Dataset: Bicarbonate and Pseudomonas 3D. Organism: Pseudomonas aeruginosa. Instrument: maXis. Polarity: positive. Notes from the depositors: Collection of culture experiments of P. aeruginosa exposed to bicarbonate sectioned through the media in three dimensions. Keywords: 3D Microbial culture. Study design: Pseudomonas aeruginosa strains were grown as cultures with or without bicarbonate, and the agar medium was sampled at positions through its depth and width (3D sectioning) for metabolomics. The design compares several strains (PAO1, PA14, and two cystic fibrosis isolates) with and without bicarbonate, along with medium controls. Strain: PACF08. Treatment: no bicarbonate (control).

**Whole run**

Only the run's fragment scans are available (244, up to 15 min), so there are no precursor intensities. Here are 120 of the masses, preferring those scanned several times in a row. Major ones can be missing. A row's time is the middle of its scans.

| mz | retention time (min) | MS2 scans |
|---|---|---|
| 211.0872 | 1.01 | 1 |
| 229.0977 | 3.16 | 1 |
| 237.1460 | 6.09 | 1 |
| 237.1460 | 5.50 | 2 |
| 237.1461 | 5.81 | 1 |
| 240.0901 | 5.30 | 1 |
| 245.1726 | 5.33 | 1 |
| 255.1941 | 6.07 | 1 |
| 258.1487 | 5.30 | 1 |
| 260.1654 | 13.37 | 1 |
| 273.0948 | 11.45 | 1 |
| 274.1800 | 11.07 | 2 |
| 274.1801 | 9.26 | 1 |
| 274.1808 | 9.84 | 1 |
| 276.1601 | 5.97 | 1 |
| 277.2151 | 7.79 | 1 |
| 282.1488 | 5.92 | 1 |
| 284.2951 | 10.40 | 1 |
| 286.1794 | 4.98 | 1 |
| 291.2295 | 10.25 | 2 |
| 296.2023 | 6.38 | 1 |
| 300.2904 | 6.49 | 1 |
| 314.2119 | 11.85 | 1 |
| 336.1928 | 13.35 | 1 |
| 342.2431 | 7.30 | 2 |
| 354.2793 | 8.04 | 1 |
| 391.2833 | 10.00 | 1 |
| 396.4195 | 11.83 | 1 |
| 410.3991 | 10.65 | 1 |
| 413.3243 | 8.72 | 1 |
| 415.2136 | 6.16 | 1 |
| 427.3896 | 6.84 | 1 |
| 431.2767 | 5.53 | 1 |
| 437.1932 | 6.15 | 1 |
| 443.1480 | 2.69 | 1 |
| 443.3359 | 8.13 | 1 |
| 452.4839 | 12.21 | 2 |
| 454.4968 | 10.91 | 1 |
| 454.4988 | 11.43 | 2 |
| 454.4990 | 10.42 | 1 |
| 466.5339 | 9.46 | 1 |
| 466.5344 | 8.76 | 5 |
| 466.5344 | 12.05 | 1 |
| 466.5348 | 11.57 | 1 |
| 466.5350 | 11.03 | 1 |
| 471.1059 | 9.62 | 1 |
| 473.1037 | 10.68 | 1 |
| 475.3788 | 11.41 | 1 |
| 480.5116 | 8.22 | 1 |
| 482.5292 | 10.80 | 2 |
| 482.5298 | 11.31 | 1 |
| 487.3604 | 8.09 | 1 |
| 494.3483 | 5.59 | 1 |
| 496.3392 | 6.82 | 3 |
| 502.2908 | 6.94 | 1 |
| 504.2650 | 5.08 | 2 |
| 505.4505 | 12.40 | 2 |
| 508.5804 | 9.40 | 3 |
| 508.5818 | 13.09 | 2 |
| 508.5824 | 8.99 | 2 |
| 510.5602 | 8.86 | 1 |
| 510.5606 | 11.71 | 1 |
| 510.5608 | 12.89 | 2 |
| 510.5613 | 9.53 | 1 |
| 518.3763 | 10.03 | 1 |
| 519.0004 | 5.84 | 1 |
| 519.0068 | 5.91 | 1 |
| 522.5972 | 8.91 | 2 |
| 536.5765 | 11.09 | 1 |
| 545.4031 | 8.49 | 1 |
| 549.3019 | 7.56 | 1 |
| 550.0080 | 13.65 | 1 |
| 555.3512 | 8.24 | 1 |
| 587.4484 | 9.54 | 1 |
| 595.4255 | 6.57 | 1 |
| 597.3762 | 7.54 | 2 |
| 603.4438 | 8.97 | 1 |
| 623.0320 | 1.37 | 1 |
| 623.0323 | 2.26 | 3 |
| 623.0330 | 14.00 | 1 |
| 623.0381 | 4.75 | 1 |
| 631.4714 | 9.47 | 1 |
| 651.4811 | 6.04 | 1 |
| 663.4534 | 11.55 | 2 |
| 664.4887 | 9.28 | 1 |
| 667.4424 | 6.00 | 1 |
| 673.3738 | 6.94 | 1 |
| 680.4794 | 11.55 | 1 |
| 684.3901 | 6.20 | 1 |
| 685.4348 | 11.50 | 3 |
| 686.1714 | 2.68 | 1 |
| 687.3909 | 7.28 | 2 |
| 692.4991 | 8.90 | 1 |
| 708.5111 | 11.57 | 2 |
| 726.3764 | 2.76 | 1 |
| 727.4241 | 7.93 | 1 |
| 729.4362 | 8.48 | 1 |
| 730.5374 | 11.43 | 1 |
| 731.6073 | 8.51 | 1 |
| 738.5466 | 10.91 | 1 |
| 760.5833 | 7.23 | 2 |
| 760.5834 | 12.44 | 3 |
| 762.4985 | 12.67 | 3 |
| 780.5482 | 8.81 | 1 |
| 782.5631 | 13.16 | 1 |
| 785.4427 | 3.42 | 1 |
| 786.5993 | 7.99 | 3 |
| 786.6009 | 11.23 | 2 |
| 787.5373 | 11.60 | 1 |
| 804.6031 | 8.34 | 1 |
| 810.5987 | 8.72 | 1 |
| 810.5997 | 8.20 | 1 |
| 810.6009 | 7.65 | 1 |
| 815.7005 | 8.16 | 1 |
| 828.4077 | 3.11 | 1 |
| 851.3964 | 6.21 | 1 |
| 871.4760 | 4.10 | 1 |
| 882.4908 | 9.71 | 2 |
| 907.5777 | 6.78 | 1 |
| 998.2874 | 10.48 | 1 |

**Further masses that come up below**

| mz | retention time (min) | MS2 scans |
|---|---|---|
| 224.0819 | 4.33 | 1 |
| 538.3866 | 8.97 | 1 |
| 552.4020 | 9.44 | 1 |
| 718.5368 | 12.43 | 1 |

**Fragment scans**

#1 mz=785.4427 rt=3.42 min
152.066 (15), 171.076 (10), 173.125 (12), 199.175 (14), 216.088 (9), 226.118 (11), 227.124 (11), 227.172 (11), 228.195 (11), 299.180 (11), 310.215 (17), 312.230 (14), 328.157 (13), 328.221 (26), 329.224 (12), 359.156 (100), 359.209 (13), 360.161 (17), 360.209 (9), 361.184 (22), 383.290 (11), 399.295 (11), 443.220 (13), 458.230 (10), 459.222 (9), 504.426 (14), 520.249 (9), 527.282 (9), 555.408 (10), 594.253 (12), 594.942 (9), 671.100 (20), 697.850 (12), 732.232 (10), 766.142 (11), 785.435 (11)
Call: C35H61N8O12+; most likely C35H60N8O12 as [M+H]+. No structure assigned. This scan alone may not settle the call.
Annotated peaks: 785.435 precursor; 594.253 C29H40NO12+ (C6H21N7 lost); 310.215 C21H28NO+; 228.195 C13H26NO2+; 227.172 C8H19N8+; 226.118 C10H16N3O3+; 171.076 C7H11N2O3+; 152.066 C3H10N3O4+

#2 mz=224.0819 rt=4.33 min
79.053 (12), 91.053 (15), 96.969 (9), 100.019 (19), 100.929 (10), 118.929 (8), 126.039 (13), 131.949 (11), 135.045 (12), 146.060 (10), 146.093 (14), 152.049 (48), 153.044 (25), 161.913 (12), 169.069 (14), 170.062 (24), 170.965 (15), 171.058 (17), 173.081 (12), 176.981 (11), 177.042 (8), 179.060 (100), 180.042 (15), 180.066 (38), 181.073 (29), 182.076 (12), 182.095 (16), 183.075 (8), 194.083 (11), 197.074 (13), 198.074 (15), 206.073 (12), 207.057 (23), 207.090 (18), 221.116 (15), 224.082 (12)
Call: Tentatively phenazine-1-carboxamide, NC(=O)c1cccc2nc3ccccc3nc12 (C13H9N3O, [M+H]+). Much of the strong signal is not assigned to this ion.

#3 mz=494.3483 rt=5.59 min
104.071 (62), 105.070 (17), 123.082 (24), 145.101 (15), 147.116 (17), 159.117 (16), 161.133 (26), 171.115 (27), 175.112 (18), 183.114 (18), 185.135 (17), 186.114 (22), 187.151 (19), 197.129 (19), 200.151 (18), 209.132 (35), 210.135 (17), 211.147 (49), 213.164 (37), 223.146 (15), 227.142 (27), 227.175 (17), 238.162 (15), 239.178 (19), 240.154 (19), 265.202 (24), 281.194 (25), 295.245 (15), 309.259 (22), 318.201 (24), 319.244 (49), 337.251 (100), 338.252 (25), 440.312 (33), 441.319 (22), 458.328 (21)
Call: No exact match. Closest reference: Val-CA, CC(C)C(NC(=O)CCC(C)C1CCC2C3C(O)CC4CC(O)CCC4(C)C3CC(O)C12C)C(=O)O ([M+H]+ 508.3633), shifted by -14.0157 (-CH2). (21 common, 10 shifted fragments) That gives C28H47NO6 ([M+H]+). The formula is firmer than the structure.
Annotated peaks: 458.328 C28H44NO4+ (2 H2O lost); 441.319 C25H45O6+ (C3H3N lost); 281.194 C13H29O6+; 239.178 C18H23+; 227.142 C16H19O+; 223.146 C17H19+; 213.164 C16H21+; 211.147 C16H19+; 209.132 C16H17+; 161.133 C12H17+; 159.117 C12H15+; 147.116 C11H15+; 145.101 C11H13+; 105.070 C8H9+; 104.071 C4H10NO2+

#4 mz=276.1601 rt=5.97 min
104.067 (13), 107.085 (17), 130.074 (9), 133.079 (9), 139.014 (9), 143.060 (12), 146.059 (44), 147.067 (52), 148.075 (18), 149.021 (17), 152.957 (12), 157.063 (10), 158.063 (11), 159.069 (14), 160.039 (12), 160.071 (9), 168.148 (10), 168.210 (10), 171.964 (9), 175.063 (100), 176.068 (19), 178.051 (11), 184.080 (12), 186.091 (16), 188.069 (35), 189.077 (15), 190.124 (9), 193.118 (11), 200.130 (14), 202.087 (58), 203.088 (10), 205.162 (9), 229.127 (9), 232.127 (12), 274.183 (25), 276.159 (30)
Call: C16H22NO3+; most likely C16H21NO3 as [M+H]+. No structure assigned.
Annotated peaks: 276.159 precursor; 202.087 C12H12NO2+ (C4H10O lost); 190.124 C12H16NO+ (C4H6O2 lost); 189.077 C11H11NO2+•; 188.069 C11H10NO2+ (C5H12O lost); 186.091 C12H12NO+ (C4H10O2 lost); 175.063 C10H9NO2+•; 160.039 C9H6NO2+ (C7H16O lost); 148.075 C9H10NO+ (C7H12O2 lost); 147.067 C9H9NO+•; 146.059 C9H8NO+ (C7H14O2 lost); 107.085 C8H11+ (C8H11NO3 lost)

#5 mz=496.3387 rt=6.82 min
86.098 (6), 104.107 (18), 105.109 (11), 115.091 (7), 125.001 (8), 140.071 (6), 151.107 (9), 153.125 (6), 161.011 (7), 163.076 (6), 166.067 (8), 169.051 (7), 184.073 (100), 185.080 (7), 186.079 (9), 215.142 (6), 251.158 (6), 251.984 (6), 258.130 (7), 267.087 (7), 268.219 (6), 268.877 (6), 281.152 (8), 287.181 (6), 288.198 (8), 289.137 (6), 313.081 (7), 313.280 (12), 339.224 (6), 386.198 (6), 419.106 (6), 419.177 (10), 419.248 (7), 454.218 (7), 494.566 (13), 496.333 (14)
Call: Fragments are those of a lysophosphatidylcholine. Mass fits LPC 16:0, C24H50NO7P, as [M+H]+.
Annotated peaks: 281.152 C12H26O5P+; 215.142 C15H19O+; 185.080 C9H13O4+; 184.073 C5H15NO4P+; 163.076 C10H11O2+; 140.071 C7H10NO2+; 125.001 C2H6O4P+; 104.107 C5H14NO+

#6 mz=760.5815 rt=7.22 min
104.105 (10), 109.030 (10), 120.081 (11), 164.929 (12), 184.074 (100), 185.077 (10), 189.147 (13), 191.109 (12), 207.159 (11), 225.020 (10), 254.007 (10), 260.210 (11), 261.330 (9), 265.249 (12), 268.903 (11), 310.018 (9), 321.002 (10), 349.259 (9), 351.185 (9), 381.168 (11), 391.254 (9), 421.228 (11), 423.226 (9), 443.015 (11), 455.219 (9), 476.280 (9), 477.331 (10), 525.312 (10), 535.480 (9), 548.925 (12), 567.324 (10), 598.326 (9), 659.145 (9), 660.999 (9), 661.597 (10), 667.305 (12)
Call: phosphatidylcholine; PC 34:1; C42H82NO8P; [M+H]+.
Annotated peaks: 477.331 C25H50O6P+; 476.280 C23H43NO7P+; 207.159 C10H23O4+; 184.074 C5H15NO4P+; 120.081 C8H10N+

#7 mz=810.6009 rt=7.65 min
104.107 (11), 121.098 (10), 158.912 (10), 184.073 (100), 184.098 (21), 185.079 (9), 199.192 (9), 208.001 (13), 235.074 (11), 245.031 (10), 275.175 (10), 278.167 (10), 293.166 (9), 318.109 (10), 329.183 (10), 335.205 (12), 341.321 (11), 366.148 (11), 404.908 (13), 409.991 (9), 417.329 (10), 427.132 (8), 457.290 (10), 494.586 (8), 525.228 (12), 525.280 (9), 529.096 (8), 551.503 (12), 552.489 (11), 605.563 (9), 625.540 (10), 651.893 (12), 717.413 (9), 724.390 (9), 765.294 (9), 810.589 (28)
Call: Fragments are those of a phosphatidylcholine. Mass fits PC 38:4, C46H84NO8P, as [M+H]+. Only the total of carbons and double bonds is known.
Annotated peaks: 551.503 C35H67O4+; 457.290 C21H46O8P+; 341.321 C25H41+; 318.109 C13H21NO6P+; 275.175 C14H28O3P+; 208.001 C5H7NO6P+; 184.073 C5H15NO4P+; 104.107 C5H14NO+

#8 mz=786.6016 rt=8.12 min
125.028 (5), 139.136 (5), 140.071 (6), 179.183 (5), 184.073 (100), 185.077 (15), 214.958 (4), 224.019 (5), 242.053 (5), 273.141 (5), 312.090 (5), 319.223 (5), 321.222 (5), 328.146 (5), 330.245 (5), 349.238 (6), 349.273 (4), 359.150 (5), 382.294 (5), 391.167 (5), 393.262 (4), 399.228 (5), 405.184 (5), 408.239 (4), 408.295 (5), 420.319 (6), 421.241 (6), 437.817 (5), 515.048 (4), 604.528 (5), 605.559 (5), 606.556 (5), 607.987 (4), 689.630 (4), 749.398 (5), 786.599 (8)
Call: Fragments are those of a phosphatidylcholine. Mass fits PC 36:2, C44H84NO8P, as [M+H]+.
Annotated peaks: 786.599 precursor; 605.559 C36H78O4P+ (C8H7NO4 lost); 604.528 C38H70NO4+ (C6H15O4P lost); 393.262 C23H37O5+; 382.294 C22H40NO4+; 349.273 C22H37O3+; 349.238 C21H33O4+; 330.245 C21H32NO2+; 321.222 C23H29O+; 184.073 C5H15NO4P+; 140.071 C7H10NO2+

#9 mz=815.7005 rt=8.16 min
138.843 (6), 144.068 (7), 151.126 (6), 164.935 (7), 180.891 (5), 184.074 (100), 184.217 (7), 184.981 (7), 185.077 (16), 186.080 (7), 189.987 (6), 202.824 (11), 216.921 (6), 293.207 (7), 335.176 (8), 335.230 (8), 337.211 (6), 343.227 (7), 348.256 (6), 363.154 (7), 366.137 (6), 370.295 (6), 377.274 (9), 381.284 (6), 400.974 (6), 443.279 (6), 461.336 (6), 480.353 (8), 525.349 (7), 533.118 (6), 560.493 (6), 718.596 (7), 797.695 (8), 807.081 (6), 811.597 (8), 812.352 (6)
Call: SM 42:1;O2, C47H95N2O6P, [M+H]+; sphingomyelin by its class-specific fragments.
Annotated peaks: 797.695 C47H94N2O5P+ (H2O lost); 461.336 C25H50O5P+; 184.074 C5H15NO4P+

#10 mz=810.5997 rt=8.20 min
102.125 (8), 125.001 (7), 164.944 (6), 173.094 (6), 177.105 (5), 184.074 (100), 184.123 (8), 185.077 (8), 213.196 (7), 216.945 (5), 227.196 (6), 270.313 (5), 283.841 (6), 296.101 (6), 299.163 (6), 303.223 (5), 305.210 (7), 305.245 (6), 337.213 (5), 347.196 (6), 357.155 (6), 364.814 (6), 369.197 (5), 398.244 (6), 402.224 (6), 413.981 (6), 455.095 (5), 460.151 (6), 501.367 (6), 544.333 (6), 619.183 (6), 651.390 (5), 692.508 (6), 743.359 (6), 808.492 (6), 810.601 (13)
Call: Level 3: PC 38:4 | C46H84NO8P | [M+H]+.
Annotated peaks: 810.601 precursor; 501.367 C28H54O5P+; 398.244 C21H37NO4P+; 347.196 C17H32O5P+; 337.213 C16H34O5P+; 305.210 C19H29O3+; 125.001 C2H6O4P+

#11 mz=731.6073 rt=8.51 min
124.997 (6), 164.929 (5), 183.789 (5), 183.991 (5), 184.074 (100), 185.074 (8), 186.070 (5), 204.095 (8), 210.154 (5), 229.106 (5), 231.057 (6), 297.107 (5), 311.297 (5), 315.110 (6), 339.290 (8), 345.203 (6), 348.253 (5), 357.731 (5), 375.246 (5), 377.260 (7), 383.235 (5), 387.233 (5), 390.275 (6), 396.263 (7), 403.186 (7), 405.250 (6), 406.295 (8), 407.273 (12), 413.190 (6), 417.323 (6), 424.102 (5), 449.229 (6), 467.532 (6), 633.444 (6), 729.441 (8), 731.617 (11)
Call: Fragments are those of a sphingomyelin. Mass fits SM 36:1;O2, C41H83N2O6P, as [M+H]+. Only the total of carbons and double bonds is known.
Annotated peaks: 467.532 C31H67N2+; 405.250 C19H38N2O5P+; 348.253 C21H34NO3+

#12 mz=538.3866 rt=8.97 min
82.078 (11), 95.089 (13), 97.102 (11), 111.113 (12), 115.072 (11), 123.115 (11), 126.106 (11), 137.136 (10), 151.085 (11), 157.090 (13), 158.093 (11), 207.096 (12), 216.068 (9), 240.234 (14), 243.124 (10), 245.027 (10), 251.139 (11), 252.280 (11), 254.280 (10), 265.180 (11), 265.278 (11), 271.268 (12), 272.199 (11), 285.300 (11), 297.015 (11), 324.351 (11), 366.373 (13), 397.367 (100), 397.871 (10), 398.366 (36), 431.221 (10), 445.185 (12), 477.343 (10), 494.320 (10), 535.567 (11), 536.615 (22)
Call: LPE 22:0, C27H56NO7P, [M+H]+; lysophosphatidylethanolamine by its class-specific fragments.
Annotated peaks: 494.320 C24H49NO7P+ (C3H8 lost); 397.367 C25H49O3+ (C2H8NO4P lost); 366.373 C24H48NO+ (C3H9O6P lost); 272.199 C18H26NO+; 265.180 C16H25O3+; 251.139 C11H24O4P+; 97.102 C7H13+

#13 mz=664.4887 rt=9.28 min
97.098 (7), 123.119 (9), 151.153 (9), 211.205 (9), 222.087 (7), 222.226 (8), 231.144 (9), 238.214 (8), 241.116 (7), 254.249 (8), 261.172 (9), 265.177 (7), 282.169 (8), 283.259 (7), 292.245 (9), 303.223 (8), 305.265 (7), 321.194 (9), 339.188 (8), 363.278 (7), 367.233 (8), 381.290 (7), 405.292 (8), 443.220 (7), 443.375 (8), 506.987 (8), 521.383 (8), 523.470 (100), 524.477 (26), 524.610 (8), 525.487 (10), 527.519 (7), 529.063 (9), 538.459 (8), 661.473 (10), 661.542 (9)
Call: Level 3: PE 30:0 | C35H70NO8P | [M+H]+. Only the total of carbons and double bonds is known.
Annotated peaks: 538.459 C29H65NO5P+ (C6H6O3 lost); 525.487 C33H65O4+ (C2H6NO4P lost); 523.470 C33H63O4+ (C2H8NO4P lost); 443.375 C26H51O5+; 282.169 C15H24NO4+; 254.249 C16H32NO+; 238.214 C15H28NO+; 211.205 C14H27O+

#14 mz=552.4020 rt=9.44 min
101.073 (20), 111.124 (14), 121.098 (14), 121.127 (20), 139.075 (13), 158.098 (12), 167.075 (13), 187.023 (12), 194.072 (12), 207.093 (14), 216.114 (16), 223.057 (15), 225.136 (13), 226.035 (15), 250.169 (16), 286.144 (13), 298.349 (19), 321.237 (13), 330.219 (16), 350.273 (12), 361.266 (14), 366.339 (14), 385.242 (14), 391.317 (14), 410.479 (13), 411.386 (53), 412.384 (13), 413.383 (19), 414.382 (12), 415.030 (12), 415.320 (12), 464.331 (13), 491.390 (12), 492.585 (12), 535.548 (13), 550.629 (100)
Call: Lipid: LPE 23:0 (C28H58NO7P, [M+H]+).
Annotated peaks: 464.331 C27H47NO3P+; 415.320 C27H43O3+; 366.339 C23H44NO2+; 225.136 C12H19NO3+•; 139.075 C8H11O2+

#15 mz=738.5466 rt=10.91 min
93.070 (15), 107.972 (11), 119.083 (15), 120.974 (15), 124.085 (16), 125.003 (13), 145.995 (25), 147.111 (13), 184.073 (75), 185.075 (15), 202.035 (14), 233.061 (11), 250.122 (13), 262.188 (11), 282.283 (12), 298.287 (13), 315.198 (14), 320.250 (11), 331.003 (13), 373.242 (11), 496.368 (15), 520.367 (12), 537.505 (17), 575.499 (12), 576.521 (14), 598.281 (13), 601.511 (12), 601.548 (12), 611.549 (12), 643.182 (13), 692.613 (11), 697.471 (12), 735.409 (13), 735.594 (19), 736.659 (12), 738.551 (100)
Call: Lipid: PC O-34:5 (C42H76NO7P, [M+H]+).
Annotated peaks: 738.551 precursor; 537.505 C38H65O+; 496.368 C29H53O4P+•; 373.242 C26H31NO+•; 250.122 C17H16NO+; 233.061 C16H9O2+; 184.073 C5H15NO4P+; 93.070 C7H9+

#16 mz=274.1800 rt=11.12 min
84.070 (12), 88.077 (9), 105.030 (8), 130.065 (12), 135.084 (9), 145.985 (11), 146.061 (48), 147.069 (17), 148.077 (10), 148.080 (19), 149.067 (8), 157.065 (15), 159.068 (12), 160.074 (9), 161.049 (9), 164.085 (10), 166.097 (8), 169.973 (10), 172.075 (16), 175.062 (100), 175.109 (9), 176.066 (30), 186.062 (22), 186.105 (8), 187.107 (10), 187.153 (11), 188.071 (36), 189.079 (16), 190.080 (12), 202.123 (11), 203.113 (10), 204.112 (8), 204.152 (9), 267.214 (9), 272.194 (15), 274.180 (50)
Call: C17H24NO2+; most likely C17H23NO2 as [M+H]+. No structure assigned.
Structure candidates for C17H23NO2 [M+H]+, most likely first: 3-hydroxy-2-octyl-1H-quinolin-4-one, CCCCCCCCc1nc2ccccc2c(O)c1O (in silico) (0.08); 1-hydroxy-2-octylquinolin-4-one, CCCCCCCCc1cc(=O)c2ccccc2n1O (0.05); 4-hydroxy-3-octyl-1H-quinolin-2-one, CCCCCCCCc1c(O)c2ccccc2[nH]c1=O (0.04); something else (0.83)
Annotated peaks: 274.180 precursor; 202.123 C13H16NO+ (C4H8O lost); 189.079 C11H11NO2+•; 188.071 C11H10NO2+ (C6H14 lost); 175.062 C10H9NO2+•; 172.075 C11H10NO+ (C6H14O lost); 160.074 C10H10NO+ (C7H14O lost); 159.068 C10H9NO+•; 157.065 C11H9O+ (C6H15NO lost); 146.061 C9H8NO+ (C8H16O lost); 130.065 C9H8N+ (C8H16O2 lost); 88.077 C4H10NO+ (C13H14O lost)

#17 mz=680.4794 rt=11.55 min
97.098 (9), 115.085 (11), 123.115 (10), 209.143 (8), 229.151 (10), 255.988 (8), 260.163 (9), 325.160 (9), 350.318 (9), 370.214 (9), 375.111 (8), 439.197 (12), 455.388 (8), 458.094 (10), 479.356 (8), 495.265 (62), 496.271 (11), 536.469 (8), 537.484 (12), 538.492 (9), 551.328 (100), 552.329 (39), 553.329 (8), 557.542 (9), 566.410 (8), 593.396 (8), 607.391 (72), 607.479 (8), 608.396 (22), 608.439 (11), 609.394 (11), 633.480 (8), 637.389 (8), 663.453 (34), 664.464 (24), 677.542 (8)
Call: Tentatively Tris(2,4-di-tert-butylphenyl)phosphate, CC(C)(C)c1ccc(OP(=O)(Oc2ccc(C(C)(C)C)cc2C(C)(C)C)Oc2ccc(C(C)(C)C)cc2C(C)(C)C)c(C(C)(C)C)c1 (C42H63O4P, [M+NH4]+).
Structure candidates for C42H63O4P [M+NH4]+, most likely first: Tris(2,4-di-tert-butylphenyl)phosphate, CC(C)(C)c1ccc(OP(=O)(Oc2ccc(C(C)(C)C)cc2C(C)(C)C)Oc2ccc(C(C)(C)C)cc2C(C)(C)C)c(C(C)(C)C)c1 (0.60); something else (0.40)
Annotated peaks: 664.464 C42H65O4P+•; 663.453 C42H64O4P+ (NH3 lost); 609.394 C37H56NO4P+•; 607.391 C38H56O4P+ (C4H11N lost); 551.328 C34H48O4P+ (C8H19N lost); 496.271 C30H41O4P+•; 495.265 C30H40O4P+ (C12H27N lost); 325.160 C24H21O+

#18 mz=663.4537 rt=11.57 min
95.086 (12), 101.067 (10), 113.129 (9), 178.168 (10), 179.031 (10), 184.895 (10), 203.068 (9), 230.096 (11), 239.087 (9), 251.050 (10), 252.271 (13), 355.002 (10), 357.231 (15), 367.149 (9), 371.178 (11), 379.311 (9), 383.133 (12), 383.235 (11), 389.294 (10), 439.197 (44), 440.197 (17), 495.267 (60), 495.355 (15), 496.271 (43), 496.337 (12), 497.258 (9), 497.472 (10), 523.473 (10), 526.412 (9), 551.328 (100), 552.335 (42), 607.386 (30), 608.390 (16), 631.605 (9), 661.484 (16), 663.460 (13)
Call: Appears at about the same time as scan 17, and the two masses fit one molecule, C42H63O4P, as [M+NH4]+ there and [M+H]+ here. The ion is then C42H64O4P+.
Structure candidates for C42H63O4P [M+H]+, most likely first: Tris(2,4-di-tert-butylphenyl)phosphate, CC(C)(C)c1ccc(OP(=O)(Oc2ccc(C(C)(C)C)cc2C(C)(C)C)Oc2ccc(C(C)(C)C)cc2C(C)(C)C)c(C(C)(C)C)c1 (0.43); tris(2,6-ditert-butylphenyl) phosphate, CC(C)(C)c1cccc(C(C)(C)C)c1OP(=O)(Oc1c(C(C)(C)C)cccc1C(C)(C)C)Oc1c(C(C)(C)C)cccc1C(C)(C)C (0.06); tris(2,5-ditert-butylphenyl) phosphate, CC(C)(C)c1ccc(C(C)(C)C)c(OP(=O)(Oc2cc(C(C)(C)C)ccc2C(C)(C)C)Oc2cc(C(C)(C)C)ccc2C(C)(C)C)c1 (0.05); something else (0.46)
Annotated peaks: 663.460 precursor; 607.386 C38H56O4P+ (C4H8 lost); 552.335 C34H49O4P+•; 551.328 C34H48O4P+ (C8H16 lost); 496.271 C30H41O4P+•; 495.267 C30H40O4P+ (C12H24 lost); 371.178 C22H28O3P+; 239.087 C19H11+; 95.086 C7H11+

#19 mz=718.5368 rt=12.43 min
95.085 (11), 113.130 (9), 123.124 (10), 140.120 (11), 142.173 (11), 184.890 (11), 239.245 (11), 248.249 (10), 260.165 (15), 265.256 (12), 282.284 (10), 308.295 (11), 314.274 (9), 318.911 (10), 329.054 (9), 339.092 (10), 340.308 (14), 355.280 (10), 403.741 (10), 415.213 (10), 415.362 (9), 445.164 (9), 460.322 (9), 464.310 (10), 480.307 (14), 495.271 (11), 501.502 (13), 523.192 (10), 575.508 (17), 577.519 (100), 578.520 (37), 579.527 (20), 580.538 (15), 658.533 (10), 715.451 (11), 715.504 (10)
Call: phosphatidylethanolamine; PE 34:1; C39H76NO8P; [M+H]+. Sum composition; the individual chains are not resolved.
Annotated peaks: 577.519 C37H69O4+ (C2H8NO4P lost); 501.502 C35H65O+; 480.307 C23H47NO7P+; 464.310 C23H47NO6P+; 308.295 C20H38NO+; 260.165 C16H22NO2+; 95.085 C7H11+

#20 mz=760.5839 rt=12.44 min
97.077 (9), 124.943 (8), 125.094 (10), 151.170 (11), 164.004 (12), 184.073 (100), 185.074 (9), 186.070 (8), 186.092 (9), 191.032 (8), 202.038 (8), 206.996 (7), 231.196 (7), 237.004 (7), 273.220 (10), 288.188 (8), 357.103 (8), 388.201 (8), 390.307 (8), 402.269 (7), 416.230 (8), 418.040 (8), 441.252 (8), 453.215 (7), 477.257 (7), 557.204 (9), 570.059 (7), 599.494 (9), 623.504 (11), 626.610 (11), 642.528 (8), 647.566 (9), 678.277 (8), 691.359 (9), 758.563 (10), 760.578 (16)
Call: Fragments are those of a phosphatidylcholine. Mass fits PC 34:1, C42H82NO8P, as [M+H]+. Sum composition; the individual chains are not resolved.
Annotated peaks: 760.578 precursor; 626.610 C39H80NO4+ (C3H3O4P lost); 477.257 C23H42O8P+; 388.201 C22H31NO3P+; 273.220 C19H29O+; 231.196 C13H27O3+; 186.092 C12H12NO+; 184.073 C5H15NO4P+

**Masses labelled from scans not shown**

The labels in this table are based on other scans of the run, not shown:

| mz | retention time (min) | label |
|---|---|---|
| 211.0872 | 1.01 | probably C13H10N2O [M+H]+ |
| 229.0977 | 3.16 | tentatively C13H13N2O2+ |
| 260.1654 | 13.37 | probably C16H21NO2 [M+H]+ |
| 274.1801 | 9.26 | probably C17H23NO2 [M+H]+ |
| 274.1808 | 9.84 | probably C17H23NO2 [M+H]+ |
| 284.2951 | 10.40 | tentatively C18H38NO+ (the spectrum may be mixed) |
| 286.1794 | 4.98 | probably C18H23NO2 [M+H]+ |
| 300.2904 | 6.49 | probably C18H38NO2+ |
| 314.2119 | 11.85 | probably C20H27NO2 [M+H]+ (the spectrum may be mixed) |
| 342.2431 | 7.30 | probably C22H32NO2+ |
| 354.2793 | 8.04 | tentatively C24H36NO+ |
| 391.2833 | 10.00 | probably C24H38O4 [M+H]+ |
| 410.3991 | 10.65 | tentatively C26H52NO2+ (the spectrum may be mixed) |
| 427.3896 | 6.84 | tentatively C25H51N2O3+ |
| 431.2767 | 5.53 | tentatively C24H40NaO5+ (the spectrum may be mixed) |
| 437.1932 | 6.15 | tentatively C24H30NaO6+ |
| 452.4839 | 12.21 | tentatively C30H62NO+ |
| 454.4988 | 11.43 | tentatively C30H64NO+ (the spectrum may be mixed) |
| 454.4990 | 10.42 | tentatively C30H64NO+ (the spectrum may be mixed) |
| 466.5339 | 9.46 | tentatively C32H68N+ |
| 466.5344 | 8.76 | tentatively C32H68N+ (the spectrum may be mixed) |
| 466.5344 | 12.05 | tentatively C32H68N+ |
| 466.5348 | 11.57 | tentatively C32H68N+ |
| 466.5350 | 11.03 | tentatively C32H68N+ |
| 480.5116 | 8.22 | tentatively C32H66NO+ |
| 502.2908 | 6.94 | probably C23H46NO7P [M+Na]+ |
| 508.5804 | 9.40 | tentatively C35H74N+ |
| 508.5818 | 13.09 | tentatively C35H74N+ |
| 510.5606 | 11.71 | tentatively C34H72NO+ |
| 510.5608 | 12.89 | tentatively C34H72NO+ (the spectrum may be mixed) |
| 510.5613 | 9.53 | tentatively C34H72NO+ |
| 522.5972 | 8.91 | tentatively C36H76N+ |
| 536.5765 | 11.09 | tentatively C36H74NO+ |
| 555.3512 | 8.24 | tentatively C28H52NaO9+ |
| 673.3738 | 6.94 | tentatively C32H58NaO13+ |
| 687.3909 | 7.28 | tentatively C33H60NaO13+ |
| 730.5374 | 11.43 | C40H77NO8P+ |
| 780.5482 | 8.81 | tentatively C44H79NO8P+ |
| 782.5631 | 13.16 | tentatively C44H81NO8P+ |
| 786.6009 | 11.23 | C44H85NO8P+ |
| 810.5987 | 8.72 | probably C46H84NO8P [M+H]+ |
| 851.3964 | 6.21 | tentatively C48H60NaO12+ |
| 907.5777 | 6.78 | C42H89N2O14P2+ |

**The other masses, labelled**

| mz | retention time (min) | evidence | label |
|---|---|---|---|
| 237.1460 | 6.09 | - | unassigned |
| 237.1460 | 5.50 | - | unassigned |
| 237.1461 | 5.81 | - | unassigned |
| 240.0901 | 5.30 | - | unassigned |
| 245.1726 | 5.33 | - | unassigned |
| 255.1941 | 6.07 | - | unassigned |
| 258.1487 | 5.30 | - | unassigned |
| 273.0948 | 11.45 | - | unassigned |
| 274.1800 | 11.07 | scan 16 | probably C17H23NO2 [M+H]+ |
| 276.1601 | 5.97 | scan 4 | probably C16H21NO3 [M+H]+ |
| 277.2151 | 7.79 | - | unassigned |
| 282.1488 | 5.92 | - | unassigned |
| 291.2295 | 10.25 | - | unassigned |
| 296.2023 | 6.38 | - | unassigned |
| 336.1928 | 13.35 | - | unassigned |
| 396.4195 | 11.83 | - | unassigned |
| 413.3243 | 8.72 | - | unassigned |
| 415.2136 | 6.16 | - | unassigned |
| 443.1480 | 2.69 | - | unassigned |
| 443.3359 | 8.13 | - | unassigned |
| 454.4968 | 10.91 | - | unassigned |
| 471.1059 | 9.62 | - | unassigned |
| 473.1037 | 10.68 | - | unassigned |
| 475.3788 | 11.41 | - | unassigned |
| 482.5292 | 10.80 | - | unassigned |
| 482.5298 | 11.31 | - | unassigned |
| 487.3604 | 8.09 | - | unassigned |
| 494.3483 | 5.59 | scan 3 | probably C28H47NO6 [M+H]+ |
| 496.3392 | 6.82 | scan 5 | LPC 16:0, C24H50NO7P [M+H]+ |
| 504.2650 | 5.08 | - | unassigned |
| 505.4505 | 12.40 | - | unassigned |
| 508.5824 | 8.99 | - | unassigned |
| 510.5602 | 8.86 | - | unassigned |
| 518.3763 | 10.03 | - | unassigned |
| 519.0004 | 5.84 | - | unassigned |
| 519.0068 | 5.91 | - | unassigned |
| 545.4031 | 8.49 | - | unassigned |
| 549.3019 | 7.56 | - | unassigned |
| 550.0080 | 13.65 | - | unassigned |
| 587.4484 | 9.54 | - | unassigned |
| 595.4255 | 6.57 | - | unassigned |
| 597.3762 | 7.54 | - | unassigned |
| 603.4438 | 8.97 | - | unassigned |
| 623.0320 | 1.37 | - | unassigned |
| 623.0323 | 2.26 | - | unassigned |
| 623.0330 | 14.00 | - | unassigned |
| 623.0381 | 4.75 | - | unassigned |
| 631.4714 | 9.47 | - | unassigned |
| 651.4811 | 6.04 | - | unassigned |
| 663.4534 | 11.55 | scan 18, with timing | probably [M+H]+ of the molecule that gives 680.4794 (tentatively Tris(2,4-di-tert-butylphenyl)phosphate), usually a lab contaminant |
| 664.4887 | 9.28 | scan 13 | PE 30:0, C35H70NO8P [M+H]+ |
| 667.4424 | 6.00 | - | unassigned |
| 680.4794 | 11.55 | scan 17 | tentatively Tris(2,4-di-tert-butylphenyl)phosphate, C42H63O4P [M+NH4]+, usually a lab contaminant |
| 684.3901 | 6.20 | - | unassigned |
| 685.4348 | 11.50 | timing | probably [M+Na]+ of the molecule that gives 680.4794 (tentatively Tris(2,4-di-tert-butylphenyl)phosphate), usually a lab contaminant |
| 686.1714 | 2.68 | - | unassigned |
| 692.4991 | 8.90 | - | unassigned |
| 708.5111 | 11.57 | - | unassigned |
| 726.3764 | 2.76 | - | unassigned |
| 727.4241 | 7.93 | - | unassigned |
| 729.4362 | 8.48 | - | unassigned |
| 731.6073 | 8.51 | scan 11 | SM 36:1;O2, C41H83N2O6P [M+H]+ |
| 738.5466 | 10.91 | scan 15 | PC O-34:5, C42H76NO7P [M+H]+ |
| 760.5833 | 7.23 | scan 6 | PC 34:1, C42H82NO8P [M+H]+ |
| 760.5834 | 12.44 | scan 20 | PC 34:1, C42H82NO8P [M+H]+ |
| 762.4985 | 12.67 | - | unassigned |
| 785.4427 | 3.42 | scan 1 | probably C35H60N8O12 [M+H]+ |
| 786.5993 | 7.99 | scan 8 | PC 36:2, C44H84NO8P [M+H]+ |
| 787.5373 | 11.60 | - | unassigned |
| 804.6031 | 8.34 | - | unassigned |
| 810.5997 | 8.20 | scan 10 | PC 38:4, C46H84NO8P [M+H]+ |
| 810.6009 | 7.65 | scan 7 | PC 38:4, C46H84NO8P [M+H]+ |
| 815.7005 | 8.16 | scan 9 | SM 42:1;O2, C47H95N2O6P [M+H]+ |
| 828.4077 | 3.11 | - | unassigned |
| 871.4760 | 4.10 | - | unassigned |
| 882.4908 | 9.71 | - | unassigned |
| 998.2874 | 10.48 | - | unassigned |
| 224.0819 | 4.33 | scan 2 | tentatively phenazine-1-carboxamide, C13H9N3O [M+H]+ (the spectrum may be mixed) |
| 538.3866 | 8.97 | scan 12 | LPE 22:0, C27H56NO7P [M+H]+ |
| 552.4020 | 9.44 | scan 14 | LPE 23:0, C28H58NO7P [M+H]+ |
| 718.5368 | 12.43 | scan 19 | PE 34:1, C39H76NO8P [M+H]+ |

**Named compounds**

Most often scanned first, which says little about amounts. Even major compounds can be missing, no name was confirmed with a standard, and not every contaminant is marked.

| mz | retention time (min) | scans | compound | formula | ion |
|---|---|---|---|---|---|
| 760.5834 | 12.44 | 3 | PC 34:1 | C42H82NO8P | [M+H]+ |
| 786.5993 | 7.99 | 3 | PC 36:2 | C44H84NO8P | [M+H]+ |
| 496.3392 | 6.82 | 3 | LPC 16:0 | C24H50NO7P | [M+H]+ |
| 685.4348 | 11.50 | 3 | tentatively Tris(2,4-di-tert-butylphenyl)phosphate, usually a lab contaminant | C42H63O4P | probably [M+Na]+ |
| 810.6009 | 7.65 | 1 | PC 38:4 | C46H84NO8P | [M+H]+ |
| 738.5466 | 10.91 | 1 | PC O-34:5 | C42H76NO7P | [M+H]+ |
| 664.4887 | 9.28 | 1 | PE 30:0 | C35H70NO8P | [M+H]+ |
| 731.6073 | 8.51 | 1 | SM 36:1;O2 | C41H83N2O6P | [M+H]+ |
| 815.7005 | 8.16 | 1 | SM 42:1;O2 | C47H95N2O6P | [M+H]+ |
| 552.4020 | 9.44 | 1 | LPE 23:0 | C28H58NO7P | [M+H]+ |
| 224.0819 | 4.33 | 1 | tentatively phenazine-1-carboxamide (the spectrum may be mixed) | C13H9N3O | [M+H]+ |
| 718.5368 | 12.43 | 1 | PE 34:1 | C39H76NO8P | [M+H]+ |
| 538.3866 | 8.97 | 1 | LPE 22:0 | C27H56NO7P | [M+H]+ |